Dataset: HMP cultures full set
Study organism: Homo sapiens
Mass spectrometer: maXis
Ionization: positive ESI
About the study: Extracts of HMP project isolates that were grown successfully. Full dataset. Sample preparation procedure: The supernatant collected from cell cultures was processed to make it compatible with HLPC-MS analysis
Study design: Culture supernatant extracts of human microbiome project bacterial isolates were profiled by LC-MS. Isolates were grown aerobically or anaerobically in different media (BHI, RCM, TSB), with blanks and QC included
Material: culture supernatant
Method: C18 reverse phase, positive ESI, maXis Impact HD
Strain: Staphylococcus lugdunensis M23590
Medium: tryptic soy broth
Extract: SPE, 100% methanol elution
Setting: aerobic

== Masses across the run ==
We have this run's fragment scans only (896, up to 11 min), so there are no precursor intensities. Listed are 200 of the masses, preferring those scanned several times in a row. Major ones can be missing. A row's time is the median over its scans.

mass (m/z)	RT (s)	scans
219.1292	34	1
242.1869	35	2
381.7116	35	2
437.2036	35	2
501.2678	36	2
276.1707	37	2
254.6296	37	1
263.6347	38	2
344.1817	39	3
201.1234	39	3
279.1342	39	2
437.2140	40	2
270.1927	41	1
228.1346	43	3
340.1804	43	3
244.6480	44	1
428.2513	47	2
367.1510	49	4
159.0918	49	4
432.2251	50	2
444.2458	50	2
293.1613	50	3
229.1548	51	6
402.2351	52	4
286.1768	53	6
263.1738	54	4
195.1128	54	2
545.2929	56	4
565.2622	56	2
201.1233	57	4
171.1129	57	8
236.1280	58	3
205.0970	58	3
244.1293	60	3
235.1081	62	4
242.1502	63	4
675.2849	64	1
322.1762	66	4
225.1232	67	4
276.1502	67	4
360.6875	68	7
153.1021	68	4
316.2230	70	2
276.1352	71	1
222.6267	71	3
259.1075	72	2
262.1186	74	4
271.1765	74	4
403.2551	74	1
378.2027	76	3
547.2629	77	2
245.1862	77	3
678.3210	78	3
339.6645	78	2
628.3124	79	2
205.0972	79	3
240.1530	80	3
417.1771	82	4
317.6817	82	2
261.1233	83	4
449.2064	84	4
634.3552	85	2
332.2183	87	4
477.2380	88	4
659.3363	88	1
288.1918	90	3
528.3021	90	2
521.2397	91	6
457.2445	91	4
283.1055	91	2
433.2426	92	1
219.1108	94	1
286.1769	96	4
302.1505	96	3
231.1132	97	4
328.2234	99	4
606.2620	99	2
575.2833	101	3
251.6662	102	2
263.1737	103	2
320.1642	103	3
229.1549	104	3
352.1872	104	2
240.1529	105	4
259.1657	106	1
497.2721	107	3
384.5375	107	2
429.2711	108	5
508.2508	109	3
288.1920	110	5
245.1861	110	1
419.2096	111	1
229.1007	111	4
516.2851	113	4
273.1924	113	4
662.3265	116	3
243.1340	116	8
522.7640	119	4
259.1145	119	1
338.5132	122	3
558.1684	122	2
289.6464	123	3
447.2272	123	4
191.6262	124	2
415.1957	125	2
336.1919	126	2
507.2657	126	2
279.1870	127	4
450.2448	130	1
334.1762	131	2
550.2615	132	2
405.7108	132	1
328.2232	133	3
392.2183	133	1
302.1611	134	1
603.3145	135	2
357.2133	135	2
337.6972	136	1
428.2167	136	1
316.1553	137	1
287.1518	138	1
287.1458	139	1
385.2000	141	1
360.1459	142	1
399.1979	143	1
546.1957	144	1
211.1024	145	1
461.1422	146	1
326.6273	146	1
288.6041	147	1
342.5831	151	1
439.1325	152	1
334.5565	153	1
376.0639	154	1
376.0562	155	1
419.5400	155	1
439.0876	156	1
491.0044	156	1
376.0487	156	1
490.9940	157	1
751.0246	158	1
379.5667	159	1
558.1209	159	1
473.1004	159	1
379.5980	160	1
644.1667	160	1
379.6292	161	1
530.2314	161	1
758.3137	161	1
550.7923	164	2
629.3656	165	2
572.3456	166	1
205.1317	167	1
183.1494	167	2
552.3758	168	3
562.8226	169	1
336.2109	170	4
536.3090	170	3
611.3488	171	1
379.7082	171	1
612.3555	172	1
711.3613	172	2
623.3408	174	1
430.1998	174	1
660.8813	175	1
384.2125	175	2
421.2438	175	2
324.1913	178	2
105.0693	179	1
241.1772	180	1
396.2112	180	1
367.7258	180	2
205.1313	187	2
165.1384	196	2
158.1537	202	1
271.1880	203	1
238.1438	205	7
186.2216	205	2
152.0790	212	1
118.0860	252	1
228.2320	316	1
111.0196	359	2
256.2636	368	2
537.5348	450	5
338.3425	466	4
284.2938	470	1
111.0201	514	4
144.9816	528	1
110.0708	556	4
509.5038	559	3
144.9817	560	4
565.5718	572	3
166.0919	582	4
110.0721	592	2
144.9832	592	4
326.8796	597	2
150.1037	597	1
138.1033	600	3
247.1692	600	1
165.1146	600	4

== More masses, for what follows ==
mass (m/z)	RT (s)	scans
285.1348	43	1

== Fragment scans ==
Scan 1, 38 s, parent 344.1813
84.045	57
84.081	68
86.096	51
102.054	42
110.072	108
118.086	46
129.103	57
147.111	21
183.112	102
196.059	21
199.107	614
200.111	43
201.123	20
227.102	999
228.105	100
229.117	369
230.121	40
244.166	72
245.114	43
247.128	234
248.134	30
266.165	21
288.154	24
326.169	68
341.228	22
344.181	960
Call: Tentatively Pro-Glu-Val, CC(C)C(NC(=O)C(CCC(=O)O)NC(=O)C1CCCN1)C(=O)O or a related isomer (C15H25N3O6, [M+H]+). (p = 0.64). Likely class: Carboxylic acids and derivatives.
Annotated peaks: 344.181 = C15H26N3O6+ precursor; 326.169 = C15H24N3O5+ (H2O lost); 247.128 = C10H19N2O5+ (C5H7NO lost); 245.114 = C10H17N2O5+ (C5H9NO lost); 229.117 = C10H17N2O4+ (C5H9NO2 lost); 227.102 = C10H15N2O4+ (C5H11NO2 lost); 199.107 = C9H15N2O3+ (C6H11NO3 lost); 183.112 = C9H15N2O2+ (C6H11NO4 lost); 129.103 = C6H13N2O+; 118.086 = C5H12NO2+; 102.054 = C4H8NO2+; 86.096 = C5H12N+; 84.081 = C5H10N+; 84.045 = C4H6NO+

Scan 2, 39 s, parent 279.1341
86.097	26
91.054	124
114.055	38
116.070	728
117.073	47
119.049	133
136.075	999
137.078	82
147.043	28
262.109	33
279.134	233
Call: Level 2: tyrosyl-proline | C14H18N2O4 | [M+H]+ | NC(Cc1ccc(O)cc1)C(=O)N1CCCC1C(=O)O. Compound class: Organic acids and derivatives / Carboxylic acids and derivatives.
Annotated peaks: 279.134 = C14H19N2O4+ precursor; 147.043 = C9H7O2+ (C5H12N2O2 lost); 136.075 = C8H10NO+ tyrosine immonium; 119.049 = C8H7O+ (C6H12N2O3 lost); 116.070 = C5H10NO2+ from *N1CCCC1C(=O)O; 114.055 = C5H8NO2+ from *N1CCCC1C(=O)O; 91.054 = C7H7+ benzyl/tropylium; 86.097 = C5H12N+ (C9H7NO4 lost)

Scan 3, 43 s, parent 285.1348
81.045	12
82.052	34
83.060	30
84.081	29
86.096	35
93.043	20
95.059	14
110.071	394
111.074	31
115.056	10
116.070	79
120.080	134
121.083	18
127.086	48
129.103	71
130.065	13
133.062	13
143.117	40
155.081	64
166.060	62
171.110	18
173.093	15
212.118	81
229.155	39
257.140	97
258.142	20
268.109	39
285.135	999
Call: Tentatively CYCLO(-HIS-PHE), O=C1NC(Cc2cnc[nH]2)C(=O)NC1Cc1ccccc1 or a related isomer (C15H16N4O2, [M+H]+). (p = 0.67). Likely class: Carboxylic acids and derivatives.
Annotated peaks: 285.135 = C15H17N4O2+ precursor; 268.109 = C15H14N3O2+ (NH3 lost); 257.140 = C14H17N4O+ (CO lost); 212.118 = C13H14N3+ (C2H3NO2 lost); 166.060 = C7H8N3O2+ (C8H9N lost); 155.081 = C7H11N2O2+ (C8H6N2 lost); 127.086 = C6H11N2O+ (C9H6N2O lost); 120.080 = C8H10N+ (C7H7N3O2 lost); 116.070 = C5H10NO2+ (C10H7N3 lost); 110.071 = C5H8N3+ (C10H9NO2 lost); 93.043 = C5H5N2+ (C10H12N2O2 lost); 86.096 = C5H12N+ (C10H5N3O2 lost); 84.081 = C5H10N+; 83.060 = C4H7N2+

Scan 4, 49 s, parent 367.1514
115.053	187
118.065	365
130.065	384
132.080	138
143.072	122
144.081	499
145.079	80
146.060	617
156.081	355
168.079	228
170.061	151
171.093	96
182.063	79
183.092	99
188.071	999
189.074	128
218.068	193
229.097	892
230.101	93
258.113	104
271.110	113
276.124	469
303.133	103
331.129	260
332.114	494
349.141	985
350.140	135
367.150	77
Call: Formula C17H22N2O7, ion [M+H]+. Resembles 1-beta-D-Glucopyranosyl-L-tryptophan (NC(Cc1cn(C2OC(CO)C(O)C(O)C2O)c2ccccc12)C(=O)O) but not peak for peak; possibly an isomer. Class: Nucleosides, nucleotides, and analogues > Nucleoside and nucleotide analogues.
Annotated peaks: 367.150 = C17H23N2O7+ precursor; 332.114 = C17H18NO6+ (H2O + NH3 lost); 303.133 = C16H19N2O4+ (CH2O2 + H2O lost); 276.124 = C15H18NO4+ (C2H5NO3 lost); 258.113 = C15H16NO3+ (C2H7NO4 lost); 229.097 = C13H13N2O2+ (C4H10O5 lost); 218.068 = C11H10N2O3+•; 188.071 = C11H10NO2+ (C6H13NO5 lost); 183.092 = C12H11N2+ (C5H12O7 lost); 170.061 = C11H8NO+ (C6H15NO6 lost); 168.079 = C9H12O3+•; 156.081 = C11H10N+; 146.060 = C9H8NO+; 144.081 = C10H10N+; 143.072 = C10H9N+•; 132.080 = C9H10N+; 130.065 = C9H8N+; 118.065 = C8H8N+

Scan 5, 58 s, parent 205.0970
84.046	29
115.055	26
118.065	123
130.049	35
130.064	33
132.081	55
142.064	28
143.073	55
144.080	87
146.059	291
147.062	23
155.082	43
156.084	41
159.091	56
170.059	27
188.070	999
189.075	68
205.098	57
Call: Putatively Tryptophan (C11H12N2O2, [M+H]+): NC(Cc1c[nH]c2ccccc12)C(=O)O Could also be O=C(O)CNCc1c[nH]c2ccccc12. Belongs to Indoles and derivatives.
Annotated peaks: 205.098 = C11H13N2O2+ precursor; 188.070 = C11H10NO2+ (NH3 lost); 170.059 = C11H8NO+ (H2O + NH3 lost); 159.091 = C10H11N2+ (CH2O2 lost); 146.059 = C9H8NO+ (C2H5NO lost); 144.080 = C10H10N+ (CH3NO2 lost); 142.064 = C10H8N+ (CH5NO2 lost); 132.081 = C9H10N+ (C2H3NO2 lost); 130.064 = C9H8N+ (C2H5NO2 lost); 118.065 = C8H8N+ (C3H5NO2 lost); 115.055 = C9H7+ (C2H6N2O2 lost)

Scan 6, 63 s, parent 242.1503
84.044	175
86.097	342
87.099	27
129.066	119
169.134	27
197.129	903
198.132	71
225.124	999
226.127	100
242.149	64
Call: Tentatively CC(C)CC1NC(=O)C(CCC(N)=O)NC1=O or a related isomer (C11H19N3O3, [M+H]+). (p = 0.63). Likely class: Carboxylic acids and derivatives.
Annotated peaks: 242.149 = C11H20N3O3+ precursor; 225.124 = C11H17N2O3+ (NH3 lost); 197.129 = C10H17N2O2+ (CH3NO lost); 129.066 = C5H9N2O2+ (C6H11NO lost); 86.097 = C5H12N+ (C6H8N2O3 lost); 84.044 = C4H6NO+ (C7H14N2O2 lost)

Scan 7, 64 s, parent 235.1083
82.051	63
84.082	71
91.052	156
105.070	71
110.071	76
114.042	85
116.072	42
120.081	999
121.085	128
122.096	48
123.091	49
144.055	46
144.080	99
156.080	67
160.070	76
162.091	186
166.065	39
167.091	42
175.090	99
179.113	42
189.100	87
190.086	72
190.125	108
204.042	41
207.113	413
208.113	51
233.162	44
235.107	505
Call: Likely CYCLO(-PHE-SER), O=C1NC(Cc2ccccc2)C(=O)NC1CO or a close isomer (C12H14N2O3, [M+H]+). (p = 0.70). Likely class: Carboxylic acids and derivatives.
Annotated peaks: 235.107 = C12H15N2O3+ precursor; 207.113 = C11H15N2O2+ (CO lost); 190.086 = C11H12NO2+ (CH3NO lost); 189.100 = C11H13N2O+ (CH2O2 lost); 162.091 = C10H12NO+ (C2H3NO2 lost); 156.080 = C11H10N+ (CH5NO3 lost); 144.080 = C10H10N+ (C2H5NO3 lost); 123.091 = C7H11N2+ (C5H4O3 lost); 122.096 = C8H12N+ (C4H3NO3 lost); 120.081 = C8H10N+ (C4H5NO3 lost); 105.070 = C8H9+ (C4H6N2O3 lost); 84.082 = C5H10N+ (C7H5NO3 lost)

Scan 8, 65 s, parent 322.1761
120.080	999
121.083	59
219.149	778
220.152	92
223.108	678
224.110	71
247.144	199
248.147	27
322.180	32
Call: Likely Val-Phe-Gly, CC(C)C(N)C(=O)NC(Cc1ccccc1)C(=O)NCC(=O)O or a close isomer (C16H23N3O4, [M+H]+). (p = 0.79). Likely class: Polypeptides.
Annotated peaks: 247.144 = C14H19N2O2+ (C2H5NO2 lost); 223.108 = C11H15N2O3+ (C5H9NO lost); 219.149 = C13H19N2O+ (C3H5NO3 lost); 120.080 = C8H10N+

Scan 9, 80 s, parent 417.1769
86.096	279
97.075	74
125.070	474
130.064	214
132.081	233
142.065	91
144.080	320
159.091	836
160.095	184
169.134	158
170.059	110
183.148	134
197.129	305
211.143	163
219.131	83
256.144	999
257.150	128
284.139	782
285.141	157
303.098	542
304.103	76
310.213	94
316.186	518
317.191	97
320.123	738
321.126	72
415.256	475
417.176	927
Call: Likely O=C(O)CC(NC(=O)C(Cc1c[nH]c2ccccc12)NC(=O)C1CCCN1)C(=O)O or a close isomer (C20H24N4O6, [M+H]+). (p = 0.78).
Annotated peaks: 417.176 = C20H25N4O6+ precursor; 320.123 = C15H18N3O5+ (C5H7NO lost); 316.186 = C17H24N4O2+•; 303.098 = C15H15N2O5+ (C5H10N2O lost); 284.139 = C16H18N3O2+ (C4H7NO4 lost); 256.144 = C15H18N3O+ (C5H7NO5 lost); 211.143 = C11H19N2O2+; 197.129 = C10H17N2O2+; 183.148 = C10H19N2O+; 170.059 = C11H8NO+; 169.134 = C9H17N2O+; 159.091 = C10H11N2+; 144.080 = C10H10N+; 142.065 = C10H8N+; 132.081 = C9H10N+; 130.064 = C9H8N+; 125.070 = C6H9N2O+; 97.075 = C5H9N2+; 86.096 = C5H12N+

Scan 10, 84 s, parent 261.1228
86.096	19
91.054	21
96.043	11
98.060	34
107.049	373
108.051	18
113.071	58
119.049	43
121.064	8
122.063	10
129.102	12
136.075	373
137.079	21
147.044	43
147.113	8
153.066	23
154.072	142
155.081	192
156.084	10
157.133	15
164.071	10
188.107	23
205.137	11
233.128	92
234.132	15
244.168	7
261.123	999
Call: Level 3: C14H16N2O3 | [M+H]+ | cyclo(tyrosyl-prolyl) or isomer | O=C1C(Cc2ccc(O)cc2)N=C(O)C2CCCN12. (Carboxylic acids and derivatives).
Annotated peaks: 261.123 = C14H17N2O3+ precursor; 233.128 = C13H17N2O2+ (CO lost); 188.107 = C12H14NO+ (C2H3NO2 lost); 155.081 = C7H11N2O2+ (C7H6O lost); 154.072 = C7H10N2O2+•; 153.066 = C7H9N2O2+ (C7H8O lost); 147.044 = C9H7O2+ (C5H10N2O lost); 136.075 = C8H10NO+ (C6H7NO2 lost); 119.049 = C8H7O+ (C6H10N2O2 lost); 113.071 = C5H9N2O+ (C9H8O2 lost); 107.049 = C7H7O+ (C7H10N2O2 lost); 98.060 = C5H8NO+ (C9H9NO2 lost); 91.054 = C7H7+ (C7H10N2O3 lost)

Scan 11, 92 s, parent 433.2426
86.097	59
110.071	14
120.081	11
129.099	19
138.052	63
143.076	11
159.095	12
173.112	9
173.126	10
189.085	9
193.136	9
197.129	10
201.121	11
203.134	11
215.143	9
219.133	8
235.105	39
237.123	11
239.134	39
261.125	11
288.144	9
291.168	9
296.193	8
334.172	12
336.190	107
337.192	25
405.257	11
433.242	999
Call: Tentatively CC(C)C(N)C(=O)NC(C(=O)N1CCCC1C(=O)N1CCCC1C(=O)O)C(C)C or a related isomer (C20H34N4O5, [M+Na]+). (p = 0.52). Likely class: Polypeptides. Another ion of the same compound would help confirm this.
Annotated peaks: 433.242 = C20H34N4NaO5+ precursor; 334.172 = C15H25N3NaO4+ (C5H9NO lost); 296.193 = C13H27N3NaO3+ (C7H7NO2 lost); 239.134 = C7H19N4O5+ (C13H15Na lost); 215.143 = C15H19O+; 189.085 = C5H14N2NaO4+; 138.052 = C5H9NNaO2+; 120.081 = C8H10N+; 110.071 = C5H8N3+; 86.097 = C5H12N+

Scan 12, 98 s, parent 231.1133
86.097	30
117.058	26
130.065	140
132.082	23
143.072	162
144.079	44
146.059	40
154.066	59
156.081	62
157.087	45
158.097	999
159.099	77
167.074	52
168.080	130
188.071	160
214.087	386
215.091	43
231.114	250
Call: [M+H]+, C13H14N2O2, CC1NC(C(=O)O)Cc2c1[nH]c1ccccc21, Tetrahydroharman-3-carboxylic acid [level 2]. (Alkaloids and derivatives > Harmala alkaloids).
Annotated peaks: 231.114 = C13H15N2O2+ precursor; 214.087 = C13H12NO2+ (NH3 lost); 188.071 = C11H10NO2+ (C2H5N lost); 168.080 = C12H10N+ (CH5NO2 lost); 158.097 = C11H12N+ (C2H3NO2 lost); 156.081 = C11H10N+ (C2H5NO2 lost); 146.059 = C9H8NO+ (C4H7NO lost); 144.079 = C10H10N+ (C3H5NO2 lost); 143.072 = C10H9N+•; 130.065 = C9H8N+ indolylmethyl (quinolinium)

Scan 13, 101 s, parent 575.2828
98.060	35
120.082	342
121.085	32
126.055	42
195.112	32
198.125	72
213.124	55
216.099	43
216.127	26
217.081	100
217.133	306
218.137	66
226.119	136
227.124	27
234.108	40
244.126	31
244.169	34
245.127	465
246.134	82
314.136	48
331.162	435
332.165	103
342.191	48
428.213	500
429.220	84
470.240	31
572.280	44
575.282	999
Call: Likely NC(=O)CCC(NC(=O)C1CCCN1C(=O)C1CCCN1C(=O)C(N)Cc1ccccc1)C(=O)NC(CO)C(=O)O or a close isomer (C27H38N6O8, [M+H]+). (p = 0.75). Likely class: Polypeptides.
Annotated peaks: 575.282 = C27H39N6O8+ precursor; 470.240 = C24H32N5O5+ (C3H7NO3 lost); 429.220 = C20H33N2O8+ (C7H6N4 lost); 428.213 = C18H30N5O7+ (C9H9NO lost); 245.127 = C14H17N2O2+; 244.169 = C16H22NO+; 244.126 = C5H18N5O6+; 234.108 = C8H16N3O5+; 226.119 = C10H16N3O3+; 217.133 = C13H17N2O+; 213.124 = C10H17N2O3+; 195.112 = C10H15N2O2+; 126.055 = C6H8NO2+; 98.060 = C5H8NO+

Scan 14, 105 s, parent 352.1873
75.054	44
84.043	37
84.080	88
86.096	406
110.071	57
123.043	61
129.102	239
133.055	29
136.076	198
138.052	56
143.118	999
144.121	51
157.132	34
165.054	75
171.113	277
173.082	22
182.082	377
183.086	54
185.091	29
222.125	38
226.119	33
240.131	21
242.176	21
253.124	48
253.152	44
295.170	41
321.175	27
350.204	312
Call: Tentatively Gly-Leu-Tyr, CC(C)CC(NC(=O)CN)C(=O)NC(Cc1ccc(O)cc1)C(=O)O or a related isomer (C17H25N3O5, [M+H]+). (p = 0.51).
Annotated peaks: 182.082 = C9H12NO3+ (C8H14N2O2 lost); 171.113 = C8H15N2O2+ (C9H11NO3 lost); 165.054 = C9H9O3+ (C8H17N3O2 lost); 143.118 = C7H15N2O+; 136.076 = C8H10NO+; 129.102 = C6H13N2O+; 123.043 = C7H7O2+; 110.071 = C5H8N3+; 86.096 = C5H12N+; 84.080 = C5H10N+; 75.054 = C2H7N2O+
Structure candidates for C17H25N3O5 [M+H]+, most likely first: Gly-Leu-Tyr, CC(C)CC(NC(=O)CN)C(=O)NC(Cc1ccc(O)cc1)C(=O)O: 0.29; Gly-Ile-Tyr, CCC(C)C(NC(=O)CN)C(=O)NC(Cc1ccc(O)cc1)C(=O)O: 0.16; something else: 0.55

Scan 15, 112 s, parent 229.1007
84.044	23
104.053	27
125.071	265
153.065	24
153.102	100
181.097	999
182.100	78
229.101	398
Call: Tentatively cyclo(methionylpropyl), CSCCC1NC(=O)C2CCCN2C1=O or a related isomer (C10H16N2O2S, [M+H]+). (p = 0.60).
Annotated peaks: 229.101 = C10H17N2O2S+ precursor; 181.097 = C9H13N2O2+ (CH4S lost); 153.102 = C8H13N2O+ (C2H4OS lost); 125.071 = C6H9N2O+ (C4H8OS lost)

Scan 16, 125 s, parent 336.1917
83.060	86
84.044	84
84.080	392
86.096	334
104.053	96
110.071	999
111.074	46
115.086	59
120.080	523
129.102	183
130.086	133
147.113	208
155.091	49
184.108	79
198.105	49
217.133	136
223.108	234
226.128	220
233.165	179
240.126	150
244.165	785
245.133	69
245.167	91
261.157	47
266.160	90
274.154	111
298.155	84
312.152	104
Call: Tentatively Leu-Phe-Gly, CC(C)CC(N)C(=O)NC(Cc1ccccc1)C(=O)NCC(=O)O or a related isomer (C17H25N3O4, [M+H]+). (p = 0.52). Likely class: Polypeptides. A better scan would help confirm this.
Annotated peaks: 274.154 = C15H20N3O2+ (C2H6O2 lost); 261.157 = C15H21N2O2+ (C2H5NO2 lost); 244.165 = C11H22N3O3+ (C6H4O lost); 240.126 = C15H16N2O+•; 233.165 = C14H21N2O+ (C3H5NO3 lost); 223.108 = C11H15N2O3+ (C6H11NO lost); 217.133 = C13H17N2O+ (C4H9NO3 lost); 184.108 = C8H14N3O2+ (C9H12O2 lost); 147.113 = C6H15N2O2+ (C11H11NO2 lost); 130.086 = C6H12NO2+; 129.102 = C6H13N2O+; 120.080 = C8H10N+; 115.086 = C5H11N2O+; 110.071 = C5H8N3+; 86.096 = C5H12N+; 84.080 = C5H10N+; 84.044 = C4H6NO+; 83.060 = C4H7N2+
Structure candidates for C17H25N3O4 [M+H]+, most likely first: Leu-Phe-Gly, CC(C)CC(N)C(=O)NC(Cc1ccccc1)C(=O)NCC(=O)O: 0.34; Ile-Phe-Gly, CCC(C)C(N)C(=O)NC(Cc1ccccc1)C(=O)NCC(=O)O: 0.06; something else: 0.60

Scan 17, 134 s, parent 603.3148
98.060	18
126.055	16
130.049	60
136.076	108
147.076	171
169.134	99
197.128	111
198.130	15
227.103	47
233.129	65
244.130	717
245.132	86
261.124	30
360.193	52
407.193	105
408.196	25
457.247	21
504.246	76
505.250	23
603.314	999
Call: Likely CC(C)C(N)C(=O)N1CCCC1C(=O)NC(Cc1ccc(O)cc1)C(=O)N1CCCC1C(=O)NC(CCC(N)=O)C(=O)O or a close isomer (C29H42N6O8, [M+H]+). (p = 0.78). Likely class: Polypeptides.
Annotated peaks: 603.314 = C29H43N6O8+ precursor; 261.124 = C14H17N2O3+; 244.130 = C10H18N3O4+; 233.129 = C13H17N2O2+; 197.128 = C10H17N2O2+; 169.134 = C9H17N2O+; 147.076 = C5H11N2O3+; 136.076 = C8H10NO+; 130.049 = C5H8NO3+

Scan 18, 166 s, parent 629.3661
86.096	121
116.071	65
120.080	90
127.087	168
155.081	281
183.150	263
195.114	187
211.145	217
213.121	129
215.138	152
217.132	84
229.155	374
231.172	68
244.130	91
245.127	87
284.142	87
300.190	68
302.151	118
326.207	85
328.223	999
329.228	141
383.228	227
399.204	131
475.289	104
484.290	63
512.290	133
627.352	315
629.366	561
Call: Tentatively CCC(C)C(NC(=O)C1CCCN1C(=O)C(Cc1ccccc1)NC(=O)C1CCCN1C(=O)CN)C(=O)NC(C(=O)O)C(C)C or a related isomer (C32H48N6O7, [M+H]+). (p = 0.51). Likely class: Polypeptides.
Annotated peaks: 629.366 = C32H49N6O7+ precursor; 484.290 = C26H38N5O4+ (C6H11NO3 lost); 399.204 = C21H27N4O4+; 383.228 = C18H31N4O5+; 328.223 = C16H30N3O4+; 326.207 = C16H28N3O4+; 300.190 = C14H26N3O4+; 284.142 = C21H18N+; 245.127 = C14H17N2O2+; 229.155 = C11H21N2O3+; 215.138 = C10H19N2O3+; 213.121 = C8H15N5O2+•; 183.150 = C10H19N2O+; 155.081 = C7H11N2O2+; 127.087 = C6H11N2O+; 120.080 = C8H10N+; 116.071 = C5H10NO2+; 86.096 = C5H12N+
Structure candidates for C32H48N6O7 [M+H]+, most likely first: CCC(C)C(NC(=O)C1CCCN1C(=O)C(Cc1ccccc1)NC(=O)C1CCCN1C(=O)CN)C(=O)NC(C(=O)O)C(C)C: 0.28; CC(C)CC(NC(=O)C1CCCN1C(=O)C(Cc1ccccc1)NC(=O)C1CCCN1C(=O)CN)C(=O)NC(C(=O)O)C(C)C (in silico): 0.05; something else: 0.67

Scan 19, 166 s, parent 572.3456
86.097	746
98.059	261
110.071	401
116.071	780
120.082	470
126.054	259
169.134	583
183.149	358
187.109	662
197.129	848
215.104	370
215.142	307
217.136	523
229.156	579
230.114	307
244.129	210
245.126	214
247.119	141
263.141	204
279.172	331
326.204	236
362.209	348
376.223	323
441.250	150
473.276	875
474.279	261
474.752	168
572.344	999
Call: Tentatively CC(C)CC(NC(=O)C(Cc1ccccc1)NC(=O)C1CCCN1C(=O)C1CCCN1C(=O)C(N)C(C)C)C(=O)O or a related isomer (C30H45N5O6, [M+H]+). (p = 0.51).
Annotated peaks: 572.344 = C30H46N5O6+ precursor; 473.276 = C25H37N4O5+ (C5H9NO lost); 376.223 = C20H30N3O4+ (C10H16N2O2 lost); 326.204 = C11H28N5O6+; 263.141 = C19H19O+; 244.129 = C10H18N3O4+; 230.114 = C9H16N3O4+; 215.142 = C15H19O+; 215.104 = C12H13N3O+•; 197.129 = C10H17N2O2+; 187.109 = C11H13N3+•; 183.149 = C10H19N2O+; 169.134 = C9H17N2O+; 126.054 = C6H8NO2+; 116.071 = C5H10NO2+; 110.071 = C5H8N3+; 98.059 = C5H8NO+; 86.097 = C5H12N+
Structure candidates for C30H45N5O6 [M+H]+, most likely first: CC(C)CC(NC(=O)C(Cc1ccccc1)NC(=O)C1CCCN1C(=O)C1CCCN1C(=O)C(N)C(C)C)C(=O)O: 0.18; CCC(C)C(NC(=O)C(Cc1ccccc1)NC(=O)C1CCCN1C(=O)C1CCCN1C(=O)C(N)C(C)C)C(=O)O (in silico): 0.03; something else: 0.79

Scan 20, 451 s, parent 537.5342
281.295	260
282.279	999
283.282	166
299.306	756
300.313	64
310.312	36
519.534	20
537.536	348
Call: Tentatively N-[2-(hexadecanoylamino)ethyl]hexadecanamide, CCCCCCCCCCCCCCCC(=O)NCCNC(=O)CCCCCCCCCCCCCCC or a related isomer (C34H68N2O2, [M+H]+). (p = 0.68). Likely class: Fatty Acyls.
Annotated peaks: 537.536 = C34H69N2O2+ precursor; 299.306 = C18H39N2O+; 282.279 = C18H36NO+; 281.295 = C18H37N2+

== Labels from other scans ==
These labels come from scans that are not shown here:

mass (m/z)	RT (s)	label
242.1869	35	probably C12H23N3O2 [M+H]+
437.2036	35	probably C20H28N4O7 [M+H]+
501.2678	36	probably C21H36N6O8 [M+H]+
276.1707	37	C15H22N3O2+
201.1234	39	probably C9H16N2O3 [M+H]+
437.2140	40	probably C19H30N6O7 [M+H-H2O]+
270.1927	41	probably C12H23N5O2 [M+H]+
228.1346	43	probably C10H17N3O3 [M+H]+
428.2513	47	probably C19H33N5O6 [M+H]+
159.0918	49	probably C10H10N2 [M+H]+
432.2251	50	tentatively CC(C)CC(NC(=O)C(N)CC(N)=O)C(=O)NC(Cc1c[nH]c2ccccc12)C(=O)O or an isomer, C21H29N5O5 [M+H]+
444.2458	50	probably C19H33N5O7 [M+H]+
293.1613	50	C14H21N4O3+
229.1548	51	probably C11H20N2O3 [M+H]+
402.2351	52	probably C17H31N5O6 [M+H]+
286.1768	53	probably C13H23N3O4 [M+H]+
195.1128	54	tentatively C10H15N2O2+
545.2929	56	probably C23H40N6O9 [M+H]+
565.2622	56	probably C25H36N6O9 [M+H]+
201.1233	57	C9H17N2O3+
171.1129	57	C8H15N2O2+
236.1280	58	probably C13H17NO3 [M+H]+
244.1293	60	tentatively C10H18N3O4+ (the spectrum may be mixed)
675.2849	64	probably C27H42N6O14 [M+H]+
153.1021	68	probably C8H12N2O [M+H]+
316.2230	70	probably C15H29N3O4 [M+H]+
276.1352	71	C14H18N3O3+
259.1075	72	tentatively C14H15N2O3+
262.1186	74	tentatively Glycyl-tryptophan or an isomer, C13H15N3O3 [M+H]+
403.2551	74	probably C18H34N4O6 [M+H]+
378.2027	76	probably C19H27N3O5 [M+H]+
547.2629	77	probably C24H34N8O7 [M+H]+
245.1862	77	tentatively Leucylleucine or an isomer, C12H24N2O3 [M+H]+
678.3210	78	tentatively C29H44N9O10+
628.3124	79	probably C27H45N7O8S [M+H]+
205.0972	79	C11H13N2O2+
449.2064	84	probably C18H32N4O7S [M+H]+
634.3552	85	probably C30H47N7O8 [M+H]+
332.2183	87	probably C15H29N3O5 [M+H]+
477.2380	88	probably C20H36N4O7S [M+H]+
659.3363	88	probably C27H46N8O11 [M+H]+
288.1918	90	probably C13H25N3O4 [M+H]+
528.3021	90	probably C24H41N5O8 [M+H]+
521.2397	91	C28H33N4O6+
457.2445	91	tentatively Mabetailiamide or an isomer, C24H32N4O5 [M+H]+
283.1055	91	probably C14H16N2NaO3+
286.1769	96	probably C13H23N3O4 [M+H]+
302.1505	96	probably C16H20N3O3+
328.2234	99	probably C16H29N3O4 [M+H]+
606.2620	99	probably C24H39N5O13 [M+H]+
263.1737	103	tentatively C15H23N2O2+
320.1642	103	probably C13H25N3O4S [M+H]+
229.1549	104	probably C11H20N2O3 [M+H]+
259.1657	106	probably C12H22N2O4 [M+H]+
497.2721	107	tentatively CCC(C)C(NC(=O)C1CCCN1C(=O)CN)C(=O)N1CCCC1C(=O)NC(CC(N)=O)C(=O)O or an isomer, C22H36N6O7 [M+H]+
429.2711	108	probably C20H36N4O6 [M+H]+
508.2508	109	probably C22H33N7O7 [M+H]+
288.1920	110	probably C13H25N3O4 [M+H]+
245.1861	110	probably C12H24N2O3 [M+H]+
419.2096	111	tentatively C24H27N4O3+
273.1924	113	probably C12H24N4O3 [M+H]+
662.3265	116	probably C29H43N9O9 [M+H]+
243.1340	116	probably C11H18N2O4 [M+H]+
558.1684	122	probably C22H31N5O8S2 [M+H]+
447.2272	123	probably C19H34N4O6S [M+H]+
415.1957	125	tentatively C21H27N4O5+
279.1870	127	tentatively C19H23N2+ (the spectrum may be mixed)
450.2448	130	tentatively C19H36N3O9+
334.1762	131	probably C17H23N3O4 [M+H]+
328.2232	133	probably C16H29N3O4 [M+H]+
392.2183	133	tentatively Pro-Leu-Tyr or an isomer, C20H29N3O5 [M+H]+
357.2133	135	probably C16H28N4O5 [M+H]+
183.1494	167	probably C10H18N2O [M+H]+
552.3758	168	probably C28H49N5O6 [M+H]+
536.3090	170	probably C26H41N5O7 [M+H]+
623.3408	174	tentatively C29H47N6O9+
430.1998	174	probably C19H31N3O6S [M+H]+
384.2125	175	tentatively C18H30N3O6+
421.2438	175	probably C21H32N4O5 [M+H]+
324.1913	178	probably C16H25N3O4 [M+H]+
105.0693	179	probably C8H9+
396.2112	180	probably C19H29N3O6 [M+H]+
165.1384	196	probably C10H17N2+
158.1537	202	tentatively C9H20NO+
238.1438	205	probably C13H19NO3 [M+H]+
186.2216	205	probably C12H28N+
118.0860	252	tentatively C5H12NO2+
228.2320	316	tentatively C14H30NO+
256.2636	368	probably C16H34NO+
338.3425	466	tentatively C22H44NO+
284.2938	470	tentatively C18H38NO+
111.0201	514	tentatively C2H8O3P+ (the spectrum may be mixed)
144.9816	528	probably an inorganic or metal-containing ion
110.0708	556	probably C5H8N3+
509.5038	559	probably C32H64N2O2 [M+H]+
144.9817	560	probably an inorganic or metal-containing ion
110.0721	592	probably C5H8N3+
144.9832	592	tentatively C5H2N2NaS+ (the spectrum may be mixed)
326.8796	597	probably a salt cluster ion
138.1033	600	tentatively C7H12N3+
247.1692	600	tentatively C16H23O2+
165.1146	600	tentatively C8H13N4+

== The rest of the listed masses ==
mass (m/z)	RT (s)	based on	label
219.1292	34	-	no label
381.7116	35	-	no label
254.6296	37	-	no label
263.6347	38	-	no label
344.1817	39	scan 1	tentatively Pro-Glu-Val or an isomer, C15H25N3O6 [M+H]+
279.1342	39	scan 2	putatively tyrosyl-proline, C14H18N2O4 [M+H]+
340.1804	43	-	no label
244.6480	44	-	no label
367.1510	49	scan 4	tentatively 1-beta-D-Glucopyranosyl-L-tryptophan or an isomer, C17H22N2O7 [M+H]+
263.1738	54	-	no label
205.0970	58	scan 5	putatively Tryptophan or an isomer, C11H12N2O2 [M+H]+
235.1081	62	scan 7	likely CYCLO(-PHE-SER) or an isomer, C12H14N2O3 [M+H]+
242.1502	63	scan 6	tentatively CC(C)CC1NC(=O)C(CCC(N)=O)NC1=O or an isomer, C11H19N3O3 [M+H]+
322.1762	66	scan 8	likely Val-Phe-Gly or an isomer, C16H23N3O4 [M+H]+
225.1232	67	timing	probably [M+H-NH3]+ of the molecule that gives 242.1502 (tentatively CC(C)CC1NC(=O)C(CCC(N)=O)NC1=O or an isomer)
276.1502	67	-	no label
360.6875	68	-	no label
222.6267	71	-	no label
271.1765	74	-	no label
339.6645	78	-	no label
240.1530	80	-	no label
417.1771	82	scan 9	likely O=C(O)CC(NC(=O)C(Cc1c[nH]c2ccccc12)NC(=O)C1CCCN1)C(=O)O or an isomer, C20H24N4O6 [M+H]+
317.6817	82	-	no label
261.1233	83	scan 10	tentatively cyclo(tyrosyl-prolyl) or an isomer, C14H16N2O3 [M+H]+
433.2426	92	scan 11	tentatively CC(C)C(N)C(=O)NC(C(=O)N1CCCC1C(=O)N1CCCC1C(=O)O)C(C)C or an isomer, C20H34N4O5 [M+Na]+
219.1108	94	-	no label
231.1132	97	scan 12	putatively Tetrahydroharman-3-carboxylic acid, C13H14N2O2 [M+H]+
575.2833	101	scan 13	likely NC(=O)CCC(NC(=O)C1CCCN1C(=O)C1CCCN1C(=O)C(N)Cc1ccccc1)C(=O)NC(CO)C(=O)O or an isomer, C27H38N6O8 [M+H]+
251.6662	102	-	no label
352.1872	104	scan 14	tentatively Gly-Leu-Tyr or an isomer, C17H25N3O5 [M+H]+
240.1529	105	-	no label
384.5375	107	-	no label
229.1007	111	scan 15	tentatively cyclo(methionylpropyl) or an isomer, C10H16N2O2S [M+H]+
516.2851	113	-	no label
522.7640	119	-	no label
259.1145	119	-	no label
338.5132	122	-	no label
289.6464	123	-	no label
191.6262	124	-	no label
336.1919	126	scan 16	tentatively Leu-Phe-Gly or an isomer, C17H25N3O4 [M+H]+
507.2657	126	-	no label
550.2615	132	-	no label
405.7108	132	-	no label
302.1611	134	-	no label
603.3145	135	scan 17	likely CC(C)C(N)C(=O)N1CCCC1C(=O)NC(Cc1ccc(O)cc1)C(=O)N1CCCC1C(=O)NC(CCC(N)=O)C(=O)O or an isomer, C29H42N6O8 [M+H]+
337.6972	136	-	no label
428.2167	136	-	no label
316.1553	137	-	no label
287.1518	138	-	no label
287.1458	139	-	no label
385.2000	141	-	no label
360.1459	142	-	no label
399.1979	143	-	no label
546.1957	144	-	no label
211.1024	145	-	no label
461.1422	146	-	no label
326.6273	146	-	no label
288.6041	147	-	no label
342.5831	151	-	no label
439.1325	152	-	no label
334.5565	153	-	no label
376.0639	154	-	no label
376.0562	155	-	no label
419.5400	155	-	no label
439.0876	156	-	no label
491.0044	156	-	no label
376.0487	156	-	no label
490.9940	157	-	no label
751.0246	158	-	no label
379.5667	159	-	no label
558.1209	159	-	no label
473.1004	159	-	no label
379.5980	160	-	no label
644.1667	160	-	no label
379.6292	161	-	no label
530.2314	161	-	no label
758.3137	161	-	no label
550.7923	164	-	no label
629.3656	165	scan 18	tentatively CCC(C)C(NC(=O)C1CCCN1C(=O)C(Cc1ccccc1)NC(=O)C1CCCN1C(=O)CN)C(=O)NC(C(=O)O)C(C)C or an isomer, C32H48N6O7 [M+H]+
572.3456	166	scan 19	tentatively CC(C)CC(NC(=O)C(Cc1ccccc1)NC(=O)C1CCCN1C(=O)C1CCCN1C(=O)C(N)C(C)C)C(=O)O or an isomer, C30H45N5O6 [M+H]+
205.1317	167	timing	probably [M+Na]+ of the molecule that gives 183.1494 (C10H18N2O)
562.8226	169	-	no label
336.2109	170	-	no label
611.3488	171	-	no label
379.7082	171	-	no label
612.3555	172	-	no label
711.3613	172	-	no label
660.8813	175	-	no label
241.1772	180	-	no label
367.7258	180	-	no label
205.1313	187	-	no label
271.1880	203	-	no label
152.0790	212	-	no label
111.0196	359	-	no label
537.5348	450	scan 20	tentatively N-[2-(hexadecanoylamino)ethyl]hexadecanamide or an isomer, C34H68N2O2 [M+H]+, usually a lab contaminant
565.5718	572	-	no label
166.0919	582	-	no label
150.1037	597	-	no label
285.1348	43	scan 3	tentatively CYCLO(-HIS-PHE) or an isomer, C15H16N4O2 [M+H]+

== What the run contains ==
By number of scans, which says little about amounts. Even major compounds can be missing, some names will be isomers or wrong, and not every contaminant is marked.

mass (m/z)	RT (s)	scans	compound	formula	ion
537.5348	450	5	tentatively N-[2-(hexadecanoylamino)ethyl]hexadecanamide or an isomer, usually a lab contaminant	C34H68N2O2	[M+H]+
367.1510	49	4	tentatively 1-beta-D-Glucopyranosyl-L-tryptophan or an isomer	C17H22N2O7	[M+H]+
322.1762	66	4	likely Val-Phe-Gly or an isomer	C16H23N3O4	[M+H]+
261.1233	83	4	tentatively cyclo(tyrosyl-prolyl) or an isomer	C14H16N2O3	[M+H]+
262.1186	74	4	tentatively Glycyl-tryptophan or an isomer	C13H15N3O3	[M+H]+
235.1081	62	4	likely CYCLO(-PHE-SER) or an isomer	C12H14N2O3	[M+H]+
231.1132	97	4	putatively Tetrahydroharman-3-carboxylic acid	C13H14N2O2	[M+H]+
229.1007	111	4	tentatively cyclo(methionylpropyl) or an isomer	C10H16N2O2S	[M+H]+
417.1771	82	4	likely O=C(O)CC(NC(=O)C(Cc1c[nH]c2ccccc12)NC(=O)C1CCCN1)C(=O)O or an isomer	C20H24N4O6	[M+H]+
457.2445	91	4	tentatively Mabetailiamide or an isomer	C24H32N4O5	[M+H]+
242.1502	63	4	tentatively CC(C)CC1NC(=O)C(CCC(N)=O)NC1=O or an isomer	C11H19N3O3	[M+H]+
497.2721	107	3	tentatively CCC(C)C(NC(=O)C1CCCN1C(=O)CN)C(=O)N1CCCC1C(=O)NC(CC(N)=O)C(=O)O or an isomer	C22H36N6O7	[M+H]+
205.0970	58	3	putatively Tryptophan or an isomer	C11H12N2O2	[M+H]+
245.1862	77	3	tentatively Leucylleucine or an isomer	C12H24N2O3	[M+H]+
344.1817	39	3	tentatively Pro-Glu-Val or an isomer	C15H25N3O6	[M+H]+
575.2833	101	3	likely NC(=O)CCC(NC(=O)C1CCCN1C(=O)C1CCCN1C(=O)C(N)Cc1ccccc1)C(=O)NC(CO)C(=O)O or an isomer	C27H38N6O8	[M+H]+
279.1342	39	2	putatively tyrosyl-proline	C14H18N2O4	[M+H]+
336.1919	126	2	tentatively Leu-Phe-Gly or an isomer	C17H25N3O4	[M+H]+
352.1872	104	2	tentatively Gly-Leu-Tyr or an isomer	C17H25N3O5	[M+H]+
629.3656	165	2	tentatively CCC(C)C(NC(=O)C1CCCN1C(=O)C(Cc1ccccc1)NC(=O)C1CCCN1C(=O)CN)C(=O)NC(C(=O)O)C(C)C or an isomer	C32H48N6O7	[M+H]+
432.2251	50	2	tentatively CC(C)CC(NC(=O)C(N)CC(N)=O)C(=O)NC(Cc1c[nH]c2ccccc12)C(=O)O or an isomer	C21H29N5O5	[M+H]+
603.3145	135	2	likely CC(C)C(N)C(=O)N1CCCC1C(=O)NC(Cc1ccc(O)cc1)C(=O)N1CCCC1C(=O)NC(CCC(N)=O)C(=O)O or an isomer	C29H42N6O8	[M+H]+
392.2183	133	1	tentatively Pro-Leu-Tyr or an isomer	C20H29N3O5	[M+H]+
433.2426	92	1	tentatively CC(C)C(N)C(=O)NC(C(=O)N1CCCC1C(=O)N1CCCC1C(=O)O)C(C)C or an isomer	C20H34N4O5	[M+Na]+
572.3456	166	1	tentatively CC(C)CC(NC(=O)C(Cc1ccccc1)NC(=O)C1CCCN1C(=O)C1CCCN1C(=O)C(N)C(C)C)C(=O)O or an isomer	C30H45N5O6	[M+H]+
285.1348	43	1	tentatively CYCLO(-HIS-PHE) or an isomer	C15H16N4O2	[M+H]+